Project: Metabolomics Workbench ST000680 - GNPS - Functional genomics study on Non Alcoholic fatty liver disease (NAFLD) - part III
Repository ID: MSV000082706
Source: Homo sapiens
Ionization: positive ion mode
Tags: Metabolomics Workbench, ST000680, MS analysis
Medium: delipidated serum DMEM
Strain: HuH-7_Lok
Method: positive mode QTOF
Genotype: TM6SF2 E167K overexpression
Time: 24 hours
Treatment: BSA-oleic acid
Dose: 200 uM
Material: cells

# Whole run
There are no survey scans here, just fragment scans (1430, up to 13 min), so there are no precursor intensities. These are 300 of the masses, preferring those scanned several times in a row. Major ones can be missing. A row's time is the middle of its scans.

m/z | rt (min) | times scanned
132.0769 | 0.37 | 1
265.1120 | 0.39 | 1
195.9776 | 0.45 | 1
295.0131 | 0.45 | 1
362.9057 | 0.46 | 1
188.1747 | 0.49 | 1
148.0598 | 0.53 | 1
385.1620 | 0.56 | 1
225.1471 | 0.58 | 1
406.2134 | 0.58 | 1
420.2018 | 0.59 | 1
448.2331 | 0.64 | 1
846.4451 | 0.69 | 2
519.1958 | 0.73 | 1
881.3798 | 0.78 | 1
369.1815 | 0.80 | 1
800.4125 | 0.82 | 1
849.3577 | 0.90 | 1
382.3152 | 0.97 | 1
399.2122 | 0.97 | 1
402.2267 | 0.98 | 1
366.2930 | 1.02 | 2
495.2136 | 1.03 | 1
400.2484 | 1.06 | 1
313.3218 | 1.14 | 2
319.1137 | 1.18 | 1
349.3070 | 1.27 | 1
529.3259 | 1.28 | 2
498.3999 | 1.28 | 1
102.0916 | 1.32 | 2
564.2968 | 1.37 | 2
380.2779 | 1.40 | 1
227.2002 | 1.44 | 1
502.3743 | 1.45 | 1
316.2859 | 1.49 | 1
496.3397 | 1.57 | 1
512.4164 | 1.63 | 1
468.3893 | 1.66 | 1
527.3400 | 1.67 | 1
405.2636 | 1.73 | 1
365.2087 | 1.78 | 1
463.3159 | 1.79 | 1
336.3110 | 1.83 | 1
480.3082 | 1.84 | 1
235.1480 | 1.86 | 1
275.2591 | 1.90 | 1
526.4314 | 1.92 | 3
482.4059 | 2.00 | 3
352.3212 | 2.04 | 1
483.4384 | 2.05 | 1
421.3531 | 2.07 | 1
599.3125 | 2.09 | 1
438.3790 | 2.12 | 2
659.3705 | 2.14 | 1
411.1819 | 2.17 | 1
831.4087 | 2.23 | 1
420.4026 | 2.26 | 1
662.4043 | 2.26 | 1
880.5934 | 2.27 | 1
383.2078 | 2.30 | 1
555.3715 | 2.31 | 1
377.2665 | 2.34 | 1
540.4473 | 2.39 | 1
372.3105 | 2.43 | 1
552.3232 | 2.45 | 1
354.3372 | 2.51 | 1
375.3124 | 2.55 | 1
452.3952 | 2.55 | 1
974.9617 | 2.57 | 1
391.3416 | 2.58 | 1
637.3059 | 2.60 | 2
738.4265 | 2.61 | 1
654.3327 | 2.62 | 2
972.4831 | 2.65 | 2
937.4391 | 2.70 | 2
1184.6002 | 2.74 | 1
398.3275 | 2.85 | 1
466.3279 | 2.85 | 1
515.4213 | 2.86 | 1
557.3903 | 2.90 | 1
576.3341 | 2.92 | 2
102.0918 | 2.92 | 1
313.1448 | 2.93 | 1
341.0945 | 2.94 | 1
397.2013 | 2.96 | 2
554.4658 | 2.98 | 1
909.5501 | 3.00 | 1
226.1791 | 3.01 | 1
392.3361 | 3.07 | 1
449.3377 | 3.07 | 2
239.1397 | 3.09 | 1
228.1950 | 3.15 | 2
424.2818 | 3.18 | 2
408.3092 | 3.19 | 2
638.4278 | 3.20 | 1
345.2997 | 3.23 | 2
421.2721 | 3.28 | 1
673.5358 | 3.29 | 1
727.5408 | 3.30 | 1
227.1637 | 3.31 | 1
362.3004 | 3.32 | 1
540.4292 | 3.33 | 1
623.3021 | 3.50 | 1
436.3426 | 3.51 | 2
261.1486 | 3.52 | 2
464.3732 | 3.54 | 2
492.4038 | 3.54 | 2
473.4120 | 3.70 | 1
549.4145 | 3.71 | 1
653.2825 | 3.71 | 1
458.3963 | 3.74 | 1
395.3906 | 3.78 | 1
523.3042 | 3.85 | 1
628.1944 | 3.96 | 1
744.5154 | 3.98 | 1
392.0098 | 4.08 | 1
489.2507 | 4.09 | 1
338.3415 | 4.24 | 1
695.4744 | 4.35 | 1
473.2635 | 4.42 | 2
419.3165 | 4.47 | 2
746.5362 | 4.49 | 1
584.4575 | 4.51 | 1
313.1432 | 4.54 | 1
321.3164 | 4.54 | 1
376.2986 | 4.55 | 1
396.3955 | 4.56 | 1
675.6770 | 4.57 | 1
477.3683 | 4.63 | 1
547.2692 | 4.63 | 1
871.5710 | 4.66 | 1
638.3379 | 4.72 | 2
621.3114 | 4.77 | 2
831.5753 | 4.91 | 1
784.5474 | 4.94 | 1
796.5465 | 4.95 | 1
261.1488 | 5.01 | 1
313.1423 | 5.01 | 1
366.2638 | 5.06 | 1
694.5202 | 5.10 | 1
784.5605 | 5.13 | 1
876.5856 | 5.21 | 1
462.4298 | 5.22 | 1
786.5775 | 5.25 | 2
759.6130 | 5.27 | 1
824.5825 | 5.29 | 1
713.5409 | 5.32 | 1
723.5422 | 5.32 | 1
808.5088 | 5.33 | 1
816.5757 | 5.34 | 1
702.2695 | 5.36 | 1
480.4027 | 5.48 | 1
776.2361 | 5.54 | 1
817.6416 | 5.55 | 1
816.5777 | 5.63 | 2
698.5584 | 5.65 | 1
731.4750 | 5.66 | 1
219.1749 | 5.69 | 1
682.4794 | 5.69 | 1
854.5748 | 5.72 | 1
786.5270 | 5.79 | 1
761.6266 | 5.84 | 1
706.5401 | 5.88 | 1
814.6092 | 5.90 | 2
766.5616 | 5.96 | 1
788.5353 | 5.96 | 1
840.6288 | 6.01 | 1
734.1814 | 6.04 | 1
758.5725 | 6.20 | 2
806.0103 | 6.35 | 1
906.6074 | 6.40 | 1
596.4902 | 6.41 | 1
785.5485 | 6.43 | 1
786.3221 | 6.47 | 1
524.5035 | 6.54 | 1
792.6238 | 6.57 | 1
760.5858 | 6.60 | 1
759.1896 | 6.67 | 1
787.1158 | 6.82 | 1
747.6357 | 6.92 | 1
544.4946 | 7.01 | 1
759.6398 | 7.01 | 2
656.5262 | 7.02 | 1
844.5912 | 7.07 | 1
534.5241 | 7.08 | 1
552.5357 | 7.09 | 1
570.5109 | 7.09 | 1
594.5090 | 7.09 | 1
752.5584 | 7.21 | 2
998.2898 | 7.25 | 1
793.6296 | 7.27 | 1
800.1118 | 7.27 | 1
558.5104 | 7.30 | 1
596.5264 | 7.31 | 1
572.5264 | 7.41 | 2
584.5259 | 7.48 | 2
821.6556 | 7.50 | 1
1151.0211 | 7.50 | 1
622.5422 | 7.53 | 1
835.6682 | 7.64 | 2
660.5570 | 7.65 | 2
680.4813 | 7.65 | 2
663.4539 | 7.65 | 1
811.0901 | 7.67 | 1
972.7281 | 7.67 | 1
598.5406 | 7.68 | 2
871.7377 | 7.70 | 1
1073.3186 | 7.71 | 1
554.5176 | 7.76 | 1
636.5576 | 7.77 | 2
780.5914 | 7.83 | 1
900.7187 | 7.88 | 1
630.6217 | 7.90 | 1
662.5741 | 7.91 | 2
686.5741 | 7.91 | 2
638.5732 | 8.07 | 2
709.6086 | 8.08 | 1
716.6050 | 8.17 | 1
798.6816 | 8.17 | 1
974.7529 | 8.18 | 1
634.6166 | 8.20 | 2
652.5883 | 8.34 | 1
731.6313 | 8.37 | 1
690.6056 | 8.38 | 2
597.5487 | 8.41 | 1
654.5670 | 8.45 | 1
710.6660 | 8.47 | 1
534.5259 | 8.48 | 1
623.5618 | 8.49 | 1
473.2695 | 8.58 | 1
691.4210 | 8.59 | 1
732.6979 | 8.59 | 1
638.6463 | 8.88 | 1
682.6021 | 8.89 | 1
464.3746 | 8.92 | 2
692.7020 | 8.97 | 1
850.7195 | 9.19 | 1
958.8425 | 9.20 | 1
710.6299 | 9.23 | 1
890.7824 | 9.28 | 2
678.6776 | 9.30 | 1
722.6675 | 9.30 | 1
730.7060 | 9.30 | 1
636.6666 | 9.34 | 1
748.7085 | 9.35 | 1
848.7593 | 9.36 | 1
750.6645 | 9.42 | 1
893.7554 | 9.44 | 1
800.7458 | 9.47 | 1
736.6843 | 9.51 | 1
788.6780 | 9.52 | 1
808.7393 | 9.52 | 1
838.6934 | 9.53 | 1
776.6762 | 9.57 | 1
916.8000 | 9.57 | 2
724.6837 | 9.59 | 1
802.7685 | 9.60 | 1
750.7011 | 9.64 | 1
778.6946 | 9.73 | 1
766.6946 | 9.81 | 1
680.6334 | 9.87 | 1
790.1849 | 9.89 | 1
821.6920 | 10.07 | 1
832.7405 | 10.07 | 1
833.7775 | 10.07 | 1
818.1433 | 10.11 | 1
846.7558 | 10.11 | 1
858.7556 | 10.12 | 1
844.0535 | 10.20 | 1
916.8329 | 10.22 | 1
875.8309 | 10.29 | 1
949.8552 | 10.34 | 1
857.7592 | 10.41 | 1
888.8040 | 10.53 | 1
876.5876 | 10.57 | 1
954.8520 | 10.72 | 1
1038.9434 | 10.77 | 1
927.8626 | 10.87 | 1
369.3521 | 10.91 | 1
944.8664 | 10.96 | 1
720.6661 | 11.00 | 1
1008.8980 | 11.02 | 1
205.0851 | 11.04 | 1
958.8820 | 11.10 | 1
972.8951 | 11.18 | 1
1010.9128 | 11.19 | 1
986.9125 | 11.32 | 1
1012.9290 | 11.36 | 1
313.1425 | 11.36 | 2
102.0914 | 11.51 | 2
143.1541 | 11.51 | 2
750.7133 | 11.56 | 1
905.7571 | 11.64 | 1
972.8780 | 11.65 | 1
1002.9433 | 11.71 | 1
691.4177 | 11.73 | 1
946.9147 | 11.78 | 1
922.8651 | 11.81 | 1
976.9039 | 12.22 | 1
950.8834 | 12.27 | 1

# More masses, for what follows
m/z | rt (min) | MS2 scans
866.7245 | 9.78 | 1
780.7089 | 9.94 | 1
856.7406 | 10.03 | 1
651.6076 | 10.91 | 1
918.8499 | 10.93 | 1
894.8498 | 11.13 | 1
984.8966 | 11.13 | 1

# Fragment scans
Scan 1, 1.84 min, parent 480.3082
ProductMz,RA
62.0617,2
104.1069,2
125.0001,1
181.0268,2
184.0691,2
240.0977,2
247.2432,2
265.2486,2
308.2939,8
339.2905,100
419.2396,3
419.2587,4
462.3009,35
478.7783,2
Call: [M+H]+ of LPE 18:1, C23H46NO7P (rule-based lipid annotation).
Peak formulas, by exact mass: m/z 308.2939 C20H38NO+ | m/z 339.2905 C21H39O3+

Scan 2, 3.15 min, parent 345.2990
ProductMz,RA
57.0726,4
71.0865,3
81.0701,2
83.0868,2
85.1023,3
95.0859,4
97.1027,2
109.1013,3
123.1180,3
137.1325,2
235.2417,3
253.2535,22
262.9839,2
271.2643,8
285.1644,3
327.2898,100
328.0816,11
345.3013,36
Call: Tentatively the lipid MG 17:0 (C20H40O4, [M+H]+).
Peak formulas, by exact mass: m/z 95.0859 C7H11+ | m/z 253.2535 C17H33O+ (C3H8O3 lost) | m/z 271.2643 C17H35O2+ (C3H6O2 lost) | m/z 327.2898 C20H39O3+ (H2O lost) | m/z 345.3013 precursor

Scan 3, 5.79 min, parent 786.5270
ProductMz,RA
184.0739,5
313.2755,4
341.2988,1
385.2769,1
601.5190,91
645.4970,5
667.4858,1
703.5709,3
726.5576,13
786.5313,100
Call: phosphatidylserine; PS 36:3; C42H76NO10P; [M+H]+. Sum composition; the individual chains are not resolved.
Peak formulas, by exact mass: m/z 313.2755 C19H37O3+ | m/z 601.5190 C39H69O4+ | m/z 786.5313 precursor

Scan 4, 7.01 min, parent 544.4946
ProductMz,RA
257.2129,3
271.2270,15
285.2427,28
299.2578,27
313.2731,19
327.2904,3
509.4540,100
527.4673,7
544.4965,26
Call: DG 29:0, C32H62O5, [M+NH4]+; diacylglycerol by its class-specific fragments. Only the total of carbons and double bonds is known.
Peak formulas, by exact mass: m/z 271.2270 C16H31O3+ | m/z 285.2427 C17H33O3+ | m/z 299.2578 C18H35O3+ | m/z 313.2731 C19H37O3+ | m/z 509.4540 C32H61O4+ (H2O + NH3 lost) | m/z 527.4673 C32H63O5+ (NH3 lost) | m/z 544.4965 precursor

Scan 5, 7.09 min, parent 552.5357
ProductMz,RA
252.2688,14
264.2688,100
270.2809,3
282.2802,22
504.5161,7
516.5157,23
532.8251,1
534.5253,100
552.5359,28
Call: The fragments point to ceramide: Cer 18:1;O2/17:0, C35H69NO3, [M+H]+. Double-bond positions are not determined.
Peak formulas, by exact mass: m/z 252.2688 C17H34N+ | m/z 264.2688 C18H34N+ | m/z 282.2802 C18H36NO+ | m/z 504.5161 C34H66NO+ (CH4O2 lost) | m/z 516.5157 C35H66NO+ (2 H2O lost) | m/z 534.5253 C35H68NO2+ (H2O lost) | m/z 552.5359 precursor

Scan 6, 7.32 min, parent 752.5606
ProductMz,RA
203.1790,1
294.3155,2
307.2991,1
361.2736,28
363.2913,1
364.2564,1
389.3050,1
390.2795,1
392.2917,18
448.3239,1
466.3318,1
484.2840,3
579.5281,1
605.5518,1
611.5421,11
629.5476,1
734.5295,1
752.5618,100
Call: [M+H]+ of PE O-38:5, C43H78NO7P.
Peak formulas, by exact mass: m/z 203.1790 C15H23+ | m/z 294.3155 C20H40N+ | m/z 307.2991 C21H39O+ | m/z 361.2736 C23H37O3+ | m/z 363.2913 C23H39O3+ | m/z 392.2917 C20H43NO4P+ | m/z 484.2840 C25H43NO6P+ | m/z 611.5421 C41H71O3+ | m/z 752.5618 precursor

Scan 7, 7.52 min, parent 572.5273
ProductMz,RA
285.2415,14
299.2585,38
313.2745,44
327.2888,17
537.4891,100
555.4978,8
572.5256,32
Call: Lipid: DG 31:0 (C34H66O5, [M+NH4]+).
Peak formulas, by exact mass: m/z 285.2415 C17H33O3+ | m/z 299.2585 C18H35O3+ | m/z 313.2745 C19H37O3+ | m/z 327.2888 C20H39O3+ | m/z 537.4891 C34H65O4+ (H2O + NH3 lost) | m/z 555.4978 C34H67O5+ (NH3 lost) | m/z 572.5256 precursor

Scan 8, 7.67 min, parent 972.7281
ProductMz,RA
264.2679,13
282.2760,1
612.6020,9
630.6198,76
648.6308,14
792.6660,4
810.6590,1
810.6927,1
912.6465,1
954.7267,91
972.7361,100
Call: Tentatively the lipid Hex2Cer 42:2;O2 (C54H101NO13, [M+H]+).
Peak formulas, by exact mass: m/z 264.2679 C18H34N+ | m/z 630.6198 C42H80NO2+ | m/z 648.6308 C42H82NO3+ | m/z 954.7267 C54H100NO12+ (H2O lost) | m/z 972.7361 precursor

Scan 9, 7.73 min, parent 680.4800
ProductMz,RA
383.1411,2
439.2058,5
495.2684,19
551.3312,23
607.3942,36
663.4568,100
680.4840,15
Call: [M+NH4]+ of C42H63O4P, probably Tris(2,4-di-tert-butylphenyl)phosphate, CC(C)(C)c1ccc(OP(=O)(Oc2ccc(C(C)(C)C)cc2C(C)(C)C)Oc2ccc(C(C)(C)C)cc2C(C)(C)C)c(C(C)(C)C)c1. Likely class: Organic phosphoric acids and derivatives.
Peak formulas, by exact mass: m/z 439.2058 C26H32O4P+ | m/z 495.2684 C30H40O4P+ | m/z 551.3312 C34H48O4P+ | m/z 607.3942 C38H56O4P+ (C4H11N lost) | m/z 663.4568 C42H64O4P+ (NH3 lost) | m/z 680.4840 precursor
Ranked candidates for C42H63O4P [M+NH4]+: Tris(2,4-di-tert-butylphenyl)phosphate, CC(C)(C)c1ccc(OP(=O)(Oc2ccc(C(C)(C)C)cc2C(C)(C)C)Oc2ccc(C(C)(C)C)cc2C(C)(C)C)c(C(C)(C)C)c1 0.73 | tris(3,5-ditert-butylphenyl) phosphate, CC(C)(C)c1cc(OP(=O)(Oc2cc(C(C)(C)C)cc(C(C)(C)C)c2)Oc2cc(C(C)(C)C)cc(C(C)(C)C)c2)cc(C(C)(C)C)c1 0.04 | other 0.23

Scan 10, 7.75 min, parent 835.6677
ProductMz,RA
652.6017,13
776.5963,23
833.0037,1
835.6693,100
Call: Probably SM 42:2;O2, C47H93N2O6P, as [M+Na]+.
Peak formulas, by exact mass: m/z 776.5963 C44H84NNaO6P+ (C3H9N lost) | m/z 835.6693 precursor

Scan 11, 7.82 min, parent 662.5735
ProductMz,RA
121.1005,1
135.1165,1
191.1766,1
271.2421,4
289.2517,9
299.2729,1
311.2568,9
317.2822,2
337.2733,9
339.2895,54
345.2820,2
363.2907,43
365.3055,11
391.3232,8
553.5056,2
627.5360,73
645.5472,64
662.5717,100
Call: diacylglycerol; DG 18:1_20:3; C41H72O5; [M+NH4]+. Chain lengths come from the fragments; sn-positions and double-bond positions are open.
Peak formulas, by exact mass: m/z 271.2421 C20H31+ | m/z 289.2517 C20H33O+ | m/z 311.2568 C19H35O3+ | m/z 337.2733 C21H37O3+ | m/z 339.2895 C21H39O3+ | m/z 363.2907 C23H39O3+ | m/z 365.3055 C23H41O3+ | m/z 627.5360 C41H71O4+ (H2O + NH3 lost) | m/z 645.5472 C41H73O5+ (NH3 lost) | m/z 662.5717 precursor

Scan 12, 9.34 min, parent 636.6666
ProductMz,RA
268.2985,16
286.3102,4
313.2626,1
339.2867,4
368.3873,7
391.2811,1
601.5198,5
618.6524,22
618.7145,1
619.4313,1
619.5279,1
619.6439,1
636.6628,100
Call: Tentatively N-[(2S,3R)-3-hydroxyoctadecan-2-yl]tetracosanamide, CCCCCCCCCCCCCCCCCCCCCCCC(=O)NC(C)C(O)CCCCCCCCCCCCCCC or a related isomer (C42H85NO2, [M+H]+).
Peak formulas, by exact mass: m/z 268.2985 C18H38N+ | m/z 286.3102 C18H40NO+ | m/z 368.3873 C24H50NO+ | m/z 618.6524 C42H84NO+ (H2O lost) | m/z 636.6628 precursor

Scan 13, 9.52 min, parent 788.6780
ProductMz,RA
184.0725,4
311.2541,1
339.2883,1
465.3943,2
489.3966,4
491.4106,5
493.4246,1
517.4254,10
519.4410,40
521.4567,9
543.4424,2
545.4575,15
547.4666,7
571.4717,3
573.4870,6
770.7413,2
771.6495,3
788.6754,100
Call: Lipid: TG 46:4 (C49H86O6, [M+NH4]+). Only the total of carbons and double bonds is known.
Peak formulas, by exact mass: m/z 465.3943 C29H53O4+ | m/z 489.3966 C31H53O4+ | m/z 491.4106 C31H55O4+ | m/z 517.4254 C33H57O4+ | m/z 519.4410 C33H59O4+ | m/z 521.4567 C33H61O4+ | m/z 543.4424 C35H59O4+ | m/z 545.4575 C35H61O4+ | m/z 571.4717 C37H63O4+ | m/z 573.4870 C37H65O4+ | m/z 771.6495 C49H87O6+ (NH3 lost) | m/z 788.6754 precursor

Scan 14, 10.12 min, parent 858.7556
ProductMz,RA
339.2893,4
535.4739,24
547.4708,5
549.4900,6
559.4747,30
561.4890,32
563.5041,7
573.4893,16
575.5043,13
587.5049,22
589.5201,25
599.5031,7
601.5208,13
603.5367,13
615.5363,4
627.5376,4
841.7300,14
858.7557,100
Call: Level 3: TG 51:4 | C54H96O6 | [M+NH4]+.
Peak formulas, by exact mass: m/z 339.2893 C21H39O3+ | m/z 535.4739 C34H63O4+ | m/z 547.4708 C35H63O4+ | m/z 549.4900 C35H65O4+ | m/z 559.4747 C36H63O4+ | m/z 561.4890 C36H65O4+ | m/z 563.5041 C36H67O4+ | m/z 573.4893 C37H65O4+ | m/z 575.5043 C37H67O4+ | m/z 587.5049 C38H67O4+ | m/z 589.5201 C38H69O4+ | m/z 599.5031 C39H67O4+ | m/z 601.5208 C39H69O4+ | m/z 603.5367 C39H71O4+ | m/z 615.5363 C40H71O4+ | m/z 627.5376 C41H71O4+ | m/z 841.7300 C54H97O6+ (NH3 lost) | m/z 858.7557 precursor

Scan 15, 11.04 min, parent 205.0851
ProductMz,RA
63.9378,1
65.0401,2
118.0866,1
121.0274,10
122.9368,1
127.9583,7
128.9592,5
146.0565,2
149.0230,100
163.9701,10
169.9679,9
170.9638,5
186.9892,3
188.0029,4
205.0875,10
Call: [M+H-H2O]+ of C12H14O4; probably Monobutyl phthalate, CCCCOC(=O)c1ccccc1C(=O)O or a near isomer. Likely class: Benzene and substituted derivatives.
Peak formulas, by exact mass: m/z 149.0230 C8H5O3+ (C4H8 lost) | m/z 205.0875 precursor
Ranked candidates for C12H14O4 [M+H-H2O]+: Monobutyl phthalate, CCCCOC(=O)c1ccccc1C(=O)O 0.39 | other 0.61

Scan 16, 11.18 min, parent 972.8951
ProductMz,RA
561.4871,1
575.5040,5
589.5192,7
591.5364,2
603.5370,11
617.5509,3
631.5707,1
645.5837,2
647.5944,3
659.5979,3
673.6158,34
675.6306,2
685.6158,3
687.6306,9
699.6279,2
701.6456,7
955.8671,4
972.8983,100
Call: triacylglycerol; TG 59:3; C62H114O6; [M+NH4]+.
Peak formulas, by exact mass: m/z 561.4871 C36H65O4+ | m/z 575.5040 C37H67O4+ | m/z 589.5192 C38H69O4+ | m/z 591.5364 C38H71O4+ | m/z 603.5370 C39H71O4+ | m/z 617.5509 C40H73O4+ | m/z 645.5837 C42H77O4+ | m/z 647.5944 C42H79O4+ | m/z 659.5979 C43H79O4+ | m/z 673.6158 C44H81O4+ | m/z 675.6306 C44H83O4+ | m/z 685.6158 C45H81O4+ | m/z 687.6306 C45H83O4+ | m/z 699.6279 C46H83O4+ | m/z 701.6456 C46H85O4+ | m/z 955.8671 C62H115O6+ (NH3 lost) | m/z 972.8983 precursor

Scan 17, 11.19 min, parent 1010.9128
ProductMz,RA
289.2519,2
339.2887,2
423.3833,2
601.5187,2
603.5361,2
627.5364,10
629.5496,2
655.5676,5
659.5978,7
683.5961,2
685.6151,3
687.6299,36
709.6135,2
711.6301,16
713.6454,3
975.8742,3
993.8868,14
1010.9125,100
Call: Lipid: TG 62:5 (C65H116O6, [M+NH4]+).
Peak formulas, by exact mass: m/z 289.2519 C20H33O+ | m/z 339.2887 C21H39O3+ | m/z 423.3833 C27H51O3+ | m/z 601.5187 C39H69O4+ | m/z 603.5361 C39H71O4+ | m/z 627.5364 C41H71O4+ | m/z 629.5496 C41H73O4+ | m/z 655.5676 C43H75O4+ | m/z 659.5978 C43H79O4+ | m/z 683.5961 C45H79O4+ | m/z 685.6151 C45H81O4+ | m/z 687.6299 C45H83O4+ | m/z 709.6135 C47H81O4+ | m/z 711.6301 C47H83O4+ | m/z 713.6454 C47H85O4+ | m/z 975.8742 C65H115O5+ (H2O + NH3 lost) | m/z 993.8868 C65H117O6+ (NH3 lost) | m/z 1010.9125 precursor

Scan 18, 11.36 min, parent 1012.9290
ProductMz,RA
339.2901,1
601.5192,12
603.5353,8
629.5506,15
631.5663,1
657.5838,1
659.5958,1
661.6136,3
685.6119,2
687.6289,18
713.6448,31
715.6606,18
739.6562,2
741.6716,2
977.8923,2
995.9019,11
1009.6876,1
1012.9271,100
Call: triacylglycerol; TG 62:4; C65H118O6; [M+NH4]+.
Peak formulas, by exact mass: m/z 601.5192 C39H69O4+ | m/z 603.5353 C39H71O4+ | m/z 629.5506 C41H73O4+ | m/z 657.5838 C43H77O4+ | m/z 661.6136 C43H81O4+ | m/z 685.6119 C45H81O4+ | m/z 687.6289 C45H83O4+ | m/z 713.6448 C47H85O4+ | m/z 715.6606 C47H87O4+ | m/z 739.6562 C49H87O4+ | m/z 741.6716 C49H89O4+ | m/z 977.8923 C65H117O5+ (H2O + NH3 lost) | m/z 995.9019 C65H119O6+ (NH3 lost) | m/z 1012.9271 precursor

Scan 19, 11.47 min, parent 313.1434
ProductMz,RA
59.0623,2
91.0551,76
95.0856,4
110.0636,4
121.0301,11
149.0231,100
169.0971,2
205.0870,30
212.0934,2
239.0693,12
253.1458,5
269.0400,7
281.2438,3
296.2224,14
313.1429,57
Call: [M+H]+ of C19H20O4; probably Benzyl butyl phthalate, CCCCOC(=O)c1ccccc1C(=O)OCc1ccccc1 or a near isomer. Likely class: Benzene and substituted derivatives.
Peak formulas, by exact mass: m/z 91.0551 C7H7+ | m/z 95.0856 C7H11+ | m/z 149.0231 C8H5O3+ | m/z 205.0870 C12H13O3+ | m/z 239.0693 C15H11O3+ (C4H10O lost) | m/z 313.1429 precursor
Ranked candidates for C19H20O4 [M+H]+: Benzyl butyl phthalate, CCCCOC(=O)c1ccccc1C(=O)OCc1ccccc1 0.44 | other 0.56

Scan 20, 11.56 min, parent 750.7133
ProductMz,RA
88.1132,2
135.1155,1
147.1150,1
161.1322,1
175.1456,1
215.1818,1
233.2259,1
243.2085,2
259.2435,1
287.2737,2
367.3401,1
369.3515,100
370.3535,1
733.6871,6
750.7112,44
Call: Lipid: CE 24:2 (C51H88O2, [M+NH4]+).
Peak formulas, by exact mass: m/z 369.3515 C27H45+ | m/z 733.6871 C51H89O2+ (NH3 lost) | m/z 750.7112 precursor

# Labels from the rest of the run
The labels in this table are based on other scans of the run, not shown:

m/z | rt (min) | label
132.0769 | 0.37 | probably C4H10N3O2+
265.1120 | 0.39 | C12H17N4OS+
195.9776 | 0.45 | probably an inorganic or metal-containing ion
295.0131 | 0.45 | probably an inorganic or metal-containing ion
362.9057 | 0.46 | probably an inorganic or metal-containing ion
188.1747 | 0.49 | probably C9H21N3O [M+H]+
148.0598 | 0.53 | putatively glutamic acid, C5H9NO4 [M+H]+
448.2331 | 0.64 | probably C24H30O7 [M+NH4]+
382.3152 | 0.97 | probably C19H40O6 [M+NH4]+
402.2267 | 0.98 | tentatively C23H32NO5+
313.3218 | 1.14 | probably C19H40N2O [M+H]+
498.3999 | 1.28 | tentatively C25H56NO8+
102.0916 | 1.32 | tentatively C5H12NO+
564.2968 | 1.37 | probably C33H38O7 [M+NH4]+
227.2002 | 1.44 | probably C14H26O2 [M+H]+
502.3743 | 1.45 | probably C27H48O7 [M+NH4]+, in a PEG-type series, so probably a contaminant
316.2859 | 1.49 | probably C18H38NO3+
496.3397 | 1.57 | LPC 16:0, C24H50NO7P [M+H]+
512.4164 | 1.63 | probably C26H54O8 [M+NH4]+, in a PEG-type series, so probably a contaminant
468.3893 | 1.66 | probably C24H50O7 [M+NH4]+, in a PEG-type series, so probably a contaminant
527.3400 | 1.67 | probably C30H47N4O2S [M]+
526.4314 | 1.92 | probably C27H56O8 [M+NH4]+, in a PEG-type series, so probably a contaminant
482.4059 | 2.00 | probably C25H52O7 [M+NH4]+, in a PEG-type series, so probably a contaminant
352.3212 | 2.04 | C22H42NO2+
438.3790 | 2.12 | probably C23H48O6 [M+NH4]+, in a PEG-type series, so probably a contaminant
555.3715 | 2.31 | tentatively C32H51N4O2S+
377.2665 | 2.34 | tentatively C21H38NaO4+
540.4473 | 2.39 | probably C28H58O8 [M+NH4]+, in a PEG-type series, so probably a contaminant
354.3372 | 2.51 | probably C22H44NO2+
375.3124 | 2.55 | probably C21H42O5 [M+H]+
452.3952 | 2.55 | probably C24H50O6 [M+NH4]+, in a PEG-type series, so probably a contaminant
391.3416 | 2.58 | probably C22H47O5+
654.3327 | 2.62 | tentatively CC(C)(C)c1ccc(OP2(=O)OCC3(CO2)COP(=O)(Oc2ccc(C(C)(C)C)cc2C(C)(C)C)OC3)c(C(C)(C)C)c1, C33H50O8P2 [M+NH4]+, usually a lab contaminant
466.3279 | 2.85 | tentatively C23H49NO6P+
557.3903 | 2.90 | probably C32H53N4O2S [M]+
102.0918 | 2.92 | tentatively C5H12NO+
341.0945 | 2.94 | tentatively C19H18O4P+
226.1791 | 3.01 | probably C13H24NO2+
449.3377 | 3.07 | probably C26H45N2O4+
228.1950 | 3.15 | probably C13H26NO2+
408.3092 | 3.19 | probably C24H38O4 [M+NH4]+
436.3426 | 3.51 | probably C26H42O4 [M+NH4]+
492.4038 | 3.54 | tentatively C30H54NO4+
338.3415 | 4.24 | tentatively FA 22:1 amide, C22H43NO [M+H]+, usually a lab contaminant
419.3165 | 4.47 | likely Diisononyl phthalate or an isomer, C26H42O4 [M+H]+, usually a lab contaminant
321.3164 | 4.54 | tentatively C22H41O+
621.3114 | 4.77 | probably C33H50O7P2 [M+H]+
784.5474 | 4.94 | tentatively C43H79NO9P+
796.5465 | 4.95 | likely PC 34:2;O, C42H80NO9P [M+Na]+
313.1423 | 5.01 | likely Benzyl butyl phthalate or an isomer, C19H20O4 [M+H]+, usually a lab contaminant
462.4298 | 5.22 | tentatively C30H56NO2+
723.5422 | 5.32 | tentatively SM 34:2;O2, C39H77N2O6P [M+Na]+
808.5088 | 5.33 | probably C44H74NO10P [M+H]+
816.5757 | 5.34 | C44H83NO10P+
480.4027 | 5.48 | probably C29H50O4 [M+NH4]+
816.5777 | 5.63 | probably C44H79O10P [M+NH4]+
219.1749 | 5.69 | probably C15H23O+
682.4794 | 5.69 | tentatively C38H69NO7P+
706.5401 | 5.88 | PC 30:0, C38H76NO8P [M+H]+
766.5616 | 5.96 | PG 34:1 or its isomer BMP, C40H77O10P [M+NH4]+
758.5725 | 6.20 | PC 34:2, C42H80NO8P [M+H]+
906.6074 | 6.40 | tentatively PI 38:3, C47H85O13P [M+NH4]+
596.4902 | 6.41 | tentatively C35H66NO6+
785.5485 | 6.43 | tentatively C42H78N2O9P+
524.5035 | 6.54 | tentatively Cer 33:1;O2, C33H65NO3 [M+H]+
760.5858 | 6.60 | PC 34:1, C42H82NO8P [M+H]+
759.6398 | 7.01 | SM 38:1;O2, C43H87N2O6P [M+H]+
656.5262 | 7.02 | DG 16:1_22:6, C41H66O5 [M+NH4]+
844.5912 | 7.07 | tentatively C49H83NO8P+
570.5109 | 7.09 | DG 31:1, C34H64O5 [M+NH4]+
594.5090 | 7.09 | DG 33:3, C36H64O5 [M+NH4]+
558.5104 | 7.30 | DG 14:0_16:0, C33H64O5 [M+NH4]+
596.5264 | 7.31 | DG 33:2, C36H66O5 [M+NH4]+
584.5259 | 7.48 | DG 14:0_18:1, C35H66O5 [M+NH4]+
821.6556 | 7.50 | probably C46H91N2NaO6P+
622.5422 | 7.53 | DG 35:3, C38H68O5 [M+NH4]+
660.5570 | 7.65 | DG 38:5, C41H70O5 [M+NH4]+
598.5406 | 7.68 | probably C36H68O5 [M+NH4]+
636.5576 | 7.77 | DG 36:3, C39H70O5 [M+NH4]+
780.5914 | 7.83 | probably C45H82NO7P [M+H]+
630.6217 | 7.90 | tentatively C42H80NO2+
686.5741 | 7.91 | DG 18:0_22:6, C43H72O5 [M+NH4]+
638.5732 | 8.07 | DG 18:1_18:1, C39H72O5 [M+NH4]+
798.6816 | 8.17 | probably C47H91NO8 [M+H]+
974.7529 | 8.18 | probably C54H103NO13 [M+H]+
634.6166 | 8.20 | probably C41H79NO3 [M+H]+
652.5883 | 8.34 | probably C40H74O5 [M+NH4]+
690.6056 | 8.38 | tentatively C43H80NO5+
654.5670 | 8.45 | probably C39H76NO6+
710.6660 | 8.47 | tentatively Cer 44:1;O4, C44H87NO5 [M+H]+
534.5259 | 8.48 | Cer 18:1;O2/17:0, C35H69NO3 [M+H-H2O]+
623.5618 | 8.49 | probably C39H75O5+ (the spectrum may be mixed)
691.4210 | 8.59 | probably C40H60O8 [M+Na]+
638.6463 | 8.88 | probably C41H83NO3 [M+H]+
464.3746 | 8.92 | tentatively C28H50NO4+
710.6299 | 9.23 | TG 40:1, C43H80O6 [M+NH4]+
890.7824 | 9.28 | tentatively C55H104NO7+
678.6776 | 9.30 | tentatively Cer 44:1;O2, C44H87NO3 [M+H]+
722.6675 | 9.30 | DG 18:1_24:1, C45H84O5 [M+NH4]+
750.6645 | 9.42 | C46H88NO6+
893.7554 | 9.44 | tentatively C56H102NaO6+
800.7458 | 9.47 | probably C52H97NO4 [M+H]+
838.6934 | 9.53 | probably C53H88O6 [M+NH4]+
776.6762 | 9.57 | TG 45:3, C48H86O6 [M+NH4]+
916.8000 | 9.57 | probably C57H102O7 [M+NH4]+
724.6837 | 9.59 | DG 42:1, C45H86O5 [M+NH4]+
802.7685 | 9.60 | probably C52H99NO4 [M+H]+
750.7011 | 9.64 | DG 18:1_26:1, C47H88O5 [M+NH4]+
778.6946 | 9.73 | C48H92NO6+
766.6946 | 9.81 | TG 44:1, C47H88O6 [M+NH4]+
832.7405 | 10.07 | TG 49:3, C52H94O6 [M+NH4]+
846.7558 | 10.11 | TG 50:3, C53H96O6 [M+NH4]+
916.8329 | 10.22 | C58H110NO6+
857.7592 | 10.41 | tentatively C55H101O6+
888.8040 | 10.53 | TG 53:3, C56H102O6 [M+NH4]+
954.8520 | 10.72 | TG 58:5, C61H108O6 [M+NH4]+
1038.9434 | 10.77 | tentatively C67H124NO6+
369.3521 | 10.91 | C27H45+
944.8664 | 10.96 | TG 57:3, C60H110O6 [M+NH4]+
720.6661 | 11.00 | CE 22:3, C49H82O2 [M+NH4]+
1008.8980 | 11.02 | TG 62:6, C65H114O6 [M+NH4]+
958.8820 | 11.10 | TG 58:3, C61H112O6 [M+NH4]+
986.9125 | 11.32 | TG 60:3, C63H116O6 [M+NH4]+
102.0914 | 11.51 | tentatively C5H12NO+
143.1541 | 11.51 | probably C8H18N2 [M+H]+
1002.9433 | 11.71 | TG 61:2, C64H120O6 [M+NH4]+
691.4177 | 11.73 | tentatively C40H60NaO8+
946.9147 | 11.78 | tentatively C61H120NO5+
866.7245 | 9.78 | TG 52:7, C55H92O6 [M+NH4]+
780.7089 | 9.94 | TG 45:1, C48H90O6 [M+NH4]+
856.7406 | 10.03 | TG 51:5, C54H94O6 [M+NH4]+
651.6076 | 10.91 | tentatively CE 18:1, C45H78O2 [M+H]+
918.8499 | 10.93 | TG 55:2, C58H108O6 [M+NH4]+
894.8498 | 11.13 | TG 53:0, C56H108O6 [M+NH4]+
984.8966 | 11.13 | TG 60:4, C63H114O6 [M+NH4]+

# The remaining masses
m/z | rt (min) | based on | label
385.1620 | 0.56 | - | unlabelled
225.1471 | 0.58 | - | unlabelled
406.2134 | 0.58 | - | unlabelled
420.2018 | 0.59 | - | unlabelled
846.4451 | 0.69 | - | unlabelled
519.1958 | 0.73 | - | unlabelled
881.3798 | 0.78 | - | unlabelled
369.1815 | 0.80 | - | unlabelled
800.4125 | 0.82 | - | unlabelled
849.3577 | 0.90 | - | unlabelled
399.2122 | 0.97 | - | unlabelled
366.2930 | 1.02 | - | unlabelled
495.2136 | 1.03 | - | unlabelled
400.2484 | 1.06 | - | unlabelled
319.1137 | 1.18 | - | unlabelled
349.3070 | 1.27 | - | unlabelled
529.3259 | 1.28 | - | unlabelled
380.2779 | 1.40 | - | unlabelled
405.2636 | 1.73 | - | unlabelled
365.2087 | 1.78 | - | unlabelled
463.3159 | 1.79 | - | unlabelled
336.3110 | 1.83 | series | probably a PEG-type polymer or detergent, one of a series 44.026 Da apart in neutral mass
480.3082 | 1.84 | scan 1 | LPE 18:1, C23H46NO7P [M+H]+
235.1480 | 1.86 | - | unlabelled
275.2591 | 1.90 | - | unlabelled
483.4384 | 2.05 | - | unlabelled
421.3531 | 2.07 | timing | probably [M+H]+ of the molecule that gives 438.3790 (C23H48O6), in a PEG-type series, so probably a contaminant
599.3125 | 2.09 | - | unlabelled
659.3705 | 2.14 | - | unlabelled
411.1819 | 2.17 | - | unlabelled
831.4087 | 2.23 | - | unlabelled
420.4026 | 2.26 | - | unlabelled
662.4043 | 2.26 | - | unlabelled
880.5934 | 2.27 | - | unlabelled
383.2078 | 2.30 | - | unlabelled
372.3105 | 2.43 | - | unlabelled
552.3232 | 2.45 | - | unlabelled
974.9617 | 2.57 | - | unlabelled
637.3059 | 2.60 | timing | probably [M+H]+ of the molecule that gives 654.3327 (C33H50O8P2), usually a lab contaminant
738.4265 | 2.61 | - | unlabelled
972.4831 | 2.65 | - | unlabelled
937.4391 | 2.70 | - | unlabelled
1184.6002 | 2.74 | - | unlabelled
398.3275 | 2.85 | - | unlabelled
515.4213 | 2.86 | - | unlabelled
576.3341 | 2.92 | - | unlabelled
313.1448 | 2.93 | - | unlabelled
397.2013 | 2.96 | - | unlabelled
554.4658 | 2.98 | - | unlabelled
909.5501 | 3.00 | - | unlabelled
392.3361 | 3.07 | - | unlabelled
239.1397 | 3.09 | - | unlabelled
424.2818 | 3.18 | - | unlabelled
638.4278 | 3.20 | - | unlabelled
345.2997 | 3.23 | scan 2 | tentatively MG 17:0, C20H40O4 [M+H]+
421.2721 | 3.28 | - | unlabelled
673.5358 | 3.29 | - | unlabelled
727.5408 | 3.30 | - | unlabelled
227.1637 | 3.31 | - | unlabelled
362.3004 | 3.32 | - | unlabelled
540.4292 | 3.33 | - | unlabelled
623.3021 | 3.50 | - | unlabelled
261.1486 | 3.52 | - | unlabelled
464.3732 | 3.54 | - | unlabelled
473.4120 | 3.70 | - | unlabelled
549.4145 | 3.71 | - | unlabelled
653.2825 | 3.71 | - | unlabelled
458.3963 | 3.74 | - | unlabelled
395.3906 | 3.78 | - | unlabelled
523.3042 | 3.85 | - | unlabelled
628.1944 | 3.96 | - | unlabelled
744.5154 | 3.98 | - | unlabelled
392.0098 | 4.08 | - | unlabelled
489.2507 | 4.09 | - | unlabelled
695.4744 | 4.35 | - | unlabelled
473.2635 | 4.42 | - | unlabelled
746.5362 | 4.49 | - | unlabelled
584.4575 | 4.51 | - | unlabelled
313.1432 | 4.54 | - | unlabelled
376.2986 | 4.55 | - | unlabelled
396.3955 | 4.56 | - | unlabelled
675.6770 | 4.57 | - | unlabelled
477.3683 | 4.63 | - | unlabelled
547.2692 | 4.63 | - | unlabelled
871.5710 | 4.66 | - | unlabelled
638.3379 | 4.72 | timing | probably [M+NH4]+ of the molecule that gives 621.3114 (C33H50O7P2)
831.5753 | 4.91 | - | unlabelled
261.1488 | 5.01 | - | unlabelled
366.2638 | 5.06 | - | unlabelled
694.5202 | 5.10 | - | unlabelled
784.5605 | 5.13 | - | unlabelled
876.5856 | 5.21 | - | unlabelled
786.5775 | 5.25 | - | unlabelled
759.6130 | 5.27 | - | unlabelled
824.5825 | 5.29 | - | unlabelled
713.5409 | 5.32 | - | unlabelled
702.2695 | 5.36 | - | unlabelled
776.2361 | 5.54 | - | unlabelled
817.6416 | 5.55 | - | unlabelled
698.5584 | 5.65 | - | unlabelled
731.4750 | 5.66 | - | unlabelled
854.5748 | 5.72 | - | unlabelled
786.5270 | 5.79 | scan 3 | PS 36:3, C42H76NO10P [M+H]+
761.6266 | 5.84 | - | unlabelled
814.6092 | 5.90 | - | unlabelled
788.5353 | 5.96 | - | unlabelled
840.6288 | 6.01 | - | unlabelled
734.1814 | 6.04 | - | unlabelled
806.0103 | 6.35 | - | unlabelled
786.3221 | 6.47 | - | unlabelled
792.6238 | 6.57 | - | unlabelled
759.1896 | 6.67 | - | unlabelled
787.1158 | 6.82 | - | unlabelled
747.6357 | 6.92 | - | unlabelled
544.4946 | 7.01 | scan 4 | DG 29:0, C32H62O5 [M+NH4]+
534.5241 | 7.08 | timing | probably [M+H-H2O]+ of the molecule that gives 552.5357 (Cer 18:1;O2/17:0)
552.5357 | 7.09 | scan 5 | Cer 18:1;O2/17:0, C35H69NO3 [M+H]+
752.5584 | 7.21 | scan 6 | PE O-38:5, C43H78NO7P [M+H]+
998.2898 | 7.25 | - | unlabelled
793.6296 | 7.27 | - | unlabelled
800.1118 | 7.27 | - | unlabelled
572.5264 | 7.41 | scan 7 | DG 31:0, C34H66O5 [M+NH4]+
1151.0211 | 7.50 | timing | probably [2M+NH4]+ of the molecule that gives 584.5259 (DG 14:0_18:1)
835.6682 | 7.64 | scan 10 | likely SM 42:2;O2, C47H93N2O6P [M+Na]+
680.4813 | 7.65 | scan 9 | likely Tris(2,4-di-tert-butylphenyl)phosphate, C42H63O4P [M+NH4]+, usually a lab contaminant
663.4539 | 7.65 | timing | probably [M+H]+ of the molecule that gives 680.4813 (likely Tris(2,4-di-tert-butylphenyl)phosphate), usually a lab contaminant
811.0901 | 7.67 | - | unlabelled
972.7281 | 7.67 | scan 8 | tentatively Hex2Cer 42:2;O2, C54H101NO13 [M+H]+
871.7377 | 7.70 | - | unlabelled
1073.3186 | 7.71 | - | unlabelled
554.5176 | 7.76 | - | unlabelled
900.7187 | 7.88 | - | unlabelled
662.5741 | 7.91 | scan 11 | DG 18:1_20:3, C41H72O5 [M+NH4]+
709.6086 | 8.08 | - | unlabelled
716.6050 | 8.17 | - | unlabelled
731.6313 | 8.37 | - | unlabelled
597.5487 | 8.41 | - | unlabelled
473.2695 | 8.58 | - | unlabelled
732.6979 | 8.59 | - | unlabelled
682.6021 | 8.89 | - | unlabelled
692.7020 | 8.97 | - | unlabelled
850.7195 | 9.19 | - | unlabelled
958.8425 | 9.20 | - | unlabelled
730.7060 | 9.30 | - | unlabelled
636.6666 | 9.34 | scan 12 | tentatively N-[(2S,3R)-3-hydroxyoctadecan-2-yl]tetracosanamide or an isomer, C42H85NO2 [M+H]+
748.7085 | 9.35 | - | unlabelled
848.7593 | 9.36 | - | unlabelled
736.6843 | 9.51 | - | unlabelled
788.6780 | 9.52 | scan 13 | TG 46:4, C49H86O6 [M+NH4]+
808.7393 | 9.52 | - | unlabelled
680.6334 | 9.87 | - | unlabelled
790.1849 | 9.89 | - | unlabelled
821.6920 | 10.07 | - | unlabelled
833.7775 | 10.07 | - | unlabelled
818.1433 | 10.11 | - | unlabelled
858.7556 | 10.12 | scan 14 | TG 51:4, C54H96O6 [M+NH4]+
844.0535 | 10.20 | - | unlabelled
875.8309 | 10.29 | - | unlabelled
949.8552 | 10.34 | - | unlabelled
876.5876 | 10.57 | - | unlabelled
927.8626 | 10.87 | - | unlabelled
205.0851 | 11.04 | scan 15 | likely Monobutyl phthalate or an isomer, C12H14O4 [M+H-H2O]+, usually a lab contaminant
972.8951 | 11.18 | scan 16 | TG 59:3, C62H114O6 [M+NH4]+
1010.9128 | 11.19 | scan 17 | TG 62:5, C65H116O6 [M+NH4]+
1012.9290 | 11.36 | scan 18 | TG 62:4, C65H118O6 [M+NH4]+
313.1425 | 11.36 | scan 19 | likely Benzyl butyl phthalate or an isomer, C19H20O4 [M+H]+, usually a lab contaminant
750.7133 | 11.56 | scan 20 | CE 24:2, C51H88O2 [M+NH4]+
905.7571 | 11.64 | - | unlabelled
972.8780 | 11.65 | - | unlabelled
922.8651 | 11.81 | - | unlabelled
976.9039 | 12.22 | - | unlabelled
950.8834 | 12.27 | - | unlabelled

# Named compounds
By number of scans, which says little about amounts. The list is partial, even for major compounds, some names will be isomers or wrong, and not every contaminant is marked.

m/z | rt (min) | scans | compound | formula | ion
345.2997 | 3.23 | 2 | tentatively MG 17:0 | C20H40O4 | [M+H]+
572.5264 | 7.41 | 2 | DG 31:0 | C34H66O5 | [M+NH4]+
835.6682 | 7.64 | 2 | likely SM 42:2;O2 | C47H93N2O6P | [M+Na]+
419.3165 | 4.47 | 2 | likely Diisononyl phthalate or an isomer, usually a lab contaminant | C26H42O4 | [M+H]+
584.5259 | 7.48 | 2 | DG 14:0_18:1 | C35H66O5 | [M+NH4]+
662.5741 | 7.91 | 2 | DG 18:1_20:3 | C41H72O5 | [M+NH4]+
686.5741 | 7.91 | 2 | DG 18:0_22:6 | C43H72O5 | [M+NH4]+
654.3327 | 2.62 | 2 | tentatively CC(C)(C)c1ccc(OP2(=O)OCC3(CO2)COP(=O)(Oc2ccc(C(C)(C)C)cc2C(C)(C)C)OC3)c(C(C)(C)C)c1, usually a lab contaminant | C33H50O8P2 | [M+NH4]+
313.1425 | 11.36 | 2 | likely Benzyl butyl phthalate or an isomer, usually a lab contaminant | C19H20O4 | [M+H]+
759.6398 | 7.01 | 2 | SM 38:1;O2 | C43H87N2O6P | [M+H]+
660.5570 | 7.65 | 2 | DG 38:5 | C41H70O5 | [M+NH4]+
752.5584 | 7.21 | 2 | PE O-38:5 | C43H78NO7P | [M+H]+
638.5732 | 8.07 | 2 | DG 18:1_18:1 | C39H72O5 | [M+NH4]+
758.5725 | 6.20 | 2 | PC 34:2 | C42H80NO8P | [M+H]+
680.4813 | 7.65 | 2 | likely Tris(2,4-di-tert-butylphenyl)phosphate, usually a lab contaminant | C42H63O4P | [M+NH4]+
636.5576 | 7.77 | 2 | DG 36:3 | C39H70O5 | [M+NH4]+
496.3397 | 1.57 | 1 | LPC 16:0 | C24H50NO7P | [M+H]+
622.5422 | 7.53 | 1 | DG 35:3 | C38H68O5 | [M+NH4]+
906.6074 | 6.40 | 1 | tentatively PI 38:3 | C47H85O13P | [M+NH4]+
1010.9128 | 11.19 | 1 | TG 62:5 | C65H116O6 | [M+NH4]+
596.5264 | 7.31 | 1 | DG 33:2 | C36H66O5 | [M+NH4]+
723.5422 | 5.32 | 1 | tentatively SM 34:2;O2 | C39H77N2O6P | [M+Na]+
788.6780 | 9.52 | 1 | TG 46:4 | C49H86O6 | [M+NH4]+
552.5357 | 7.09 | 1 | Cer 18:1;O2/17:0 | C35H69NO3 | [M+H]+
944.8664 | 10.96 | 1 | TG 57:3 | C60H110O6 | [M+NH4]+
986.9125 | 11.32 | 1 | TG 60:3 | C63H116O6 | [M+NH4]+
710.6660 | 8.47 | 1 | tentatively Cer 44:1;O4 | C44H87NO5 | [M+H]+
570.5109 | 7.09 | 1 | DG 31:1 | C34H64O5 | [M+NH4]+
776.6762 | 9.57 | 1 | TG 45:3 | C48H86O6 | [M+NH4]+
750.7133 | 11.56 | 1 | CE 24:2 | C51H88O2 | [M+NH4]+
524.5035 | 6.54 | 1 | tentatively Cer 33:1;O2 | C33H65NO3 | [M+H]+
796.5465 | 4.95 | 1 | likely PC 34:2;O | C42H80NO9P | [M+Na]+
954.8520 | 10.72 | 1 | TG 58:5 | C61H108O6 | [M+NH4]+
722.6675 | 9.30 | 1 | DG 18:1_24:1 | C45H84O5 | [M+NH4]+
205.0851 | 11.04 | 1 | likely Monobutyl phthalate or an isomer, usually a lab contaminant | C12H14O4 | [M+H-H2O]+
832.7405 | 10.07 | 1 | TG 49:3 | C52H94O6 | [M+NH4]+
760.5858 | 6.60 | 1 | PC 34:1 | C42H82NO8P | [M+H]+
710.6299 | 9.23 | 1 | TG 40:1 | C43H80O6 | [M+NH4]+
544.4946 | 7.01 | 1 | DG 29:0 | C32H62O5 | [M+NH4]+
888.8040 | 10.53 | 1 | TG 53:3 | C56H102O6 | [M+NH4]+
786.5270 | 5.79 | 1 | PS 36:3 | C42H76NO10P | [M+H]+
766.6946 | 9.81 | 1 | TG 44:1 | C47H88O6 | [M+NH4]+
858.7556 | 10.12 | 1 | TG 51:4 | C54H96O6 | [M+NH4]+
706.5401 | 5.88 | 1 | PC 30:0 | C38H76NO8P | [M+H]+
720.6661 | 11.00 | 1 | CE 22:3 | C49H82O2 | [M+NH4]+
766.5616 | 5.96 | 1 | PG 34:1 or its isomer BMP | C40H77O10P | [M+NH4]+
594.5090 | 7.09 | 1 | DG 33:3 | C36H64O5 | [M+NH4]+
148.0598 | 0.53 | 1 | putatively glutamic acid | C5H9NO4 | [M+H]+
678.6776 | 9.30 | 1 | tentatively Cer 44:1;O2 | C44H87NO3 | [M+H]+
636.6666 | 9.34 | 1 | tentatively N-[(2S,3R)-3-hydroxyoctadecan-2-yl]tetracosanamide or an isomer | C42H85NO2 | [M+H]+
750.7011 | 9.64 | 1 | DG 18:1_26:1 | C47H88O5 | [M+NH4]+
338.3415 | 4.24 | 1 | tentatively FA 22:1 amide, usually a lab contaminant | C22H43NO | [M+H]+
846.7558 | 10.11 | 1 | TG 50:3 | C53H96O6 | [M+NH4]+
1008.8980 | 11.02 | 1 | TG 62:6 | C65H114O6 | [M+NH4]+
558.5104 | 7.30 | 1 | DG 14:0_16:0 | C33H64O5 | [M+NH4]+
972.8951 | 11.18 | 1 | TG 59:3 | C62H114O6 | [M+NH4]+
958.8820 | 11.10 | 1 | TG 58:3 | C61H112O6 | [M+NH4]+
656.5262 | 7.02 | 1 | DG 16:1_22:6 | C41H66O5 | [M+NH4]+
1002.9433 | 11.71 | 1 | TG 61:2 | C64H120O6 | [M+NH4]+
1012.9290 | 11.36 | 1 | TG 62:4 | C65H118O6 | [M+NH4]+
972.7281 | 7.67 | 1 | tentatively Hex2Cer 42:2;O2 | C54H101NO13 | [M+H]+
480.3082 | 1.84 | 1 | LPE 18:1 | C23H46NO7P | [M+H]+
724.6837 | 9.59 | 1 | DG 42:1 | C45H86O5 | [M+NH4]+
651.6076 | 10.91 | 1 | tentatively CE 18:1 | C45H78O2 | [M+H]+
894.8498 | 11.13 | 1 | TG 53:0 | C56H108O6 | [M+NH4]+
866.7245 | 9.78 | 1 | TG 52:7 | C55H92O6 | [M+NH4]+
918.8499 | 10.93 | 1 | TG 55:2 | C58H108O6 | [M+NH4]+
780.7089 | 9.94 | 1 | TG 45:1 | C48H90O6 | [M+NH4]+
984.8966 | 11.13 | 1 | TG 60:4 | C63H114O6 | [M+NH4]+
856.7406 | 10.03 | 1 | TG 51:5 | C54H94O6 | [M+NH4]+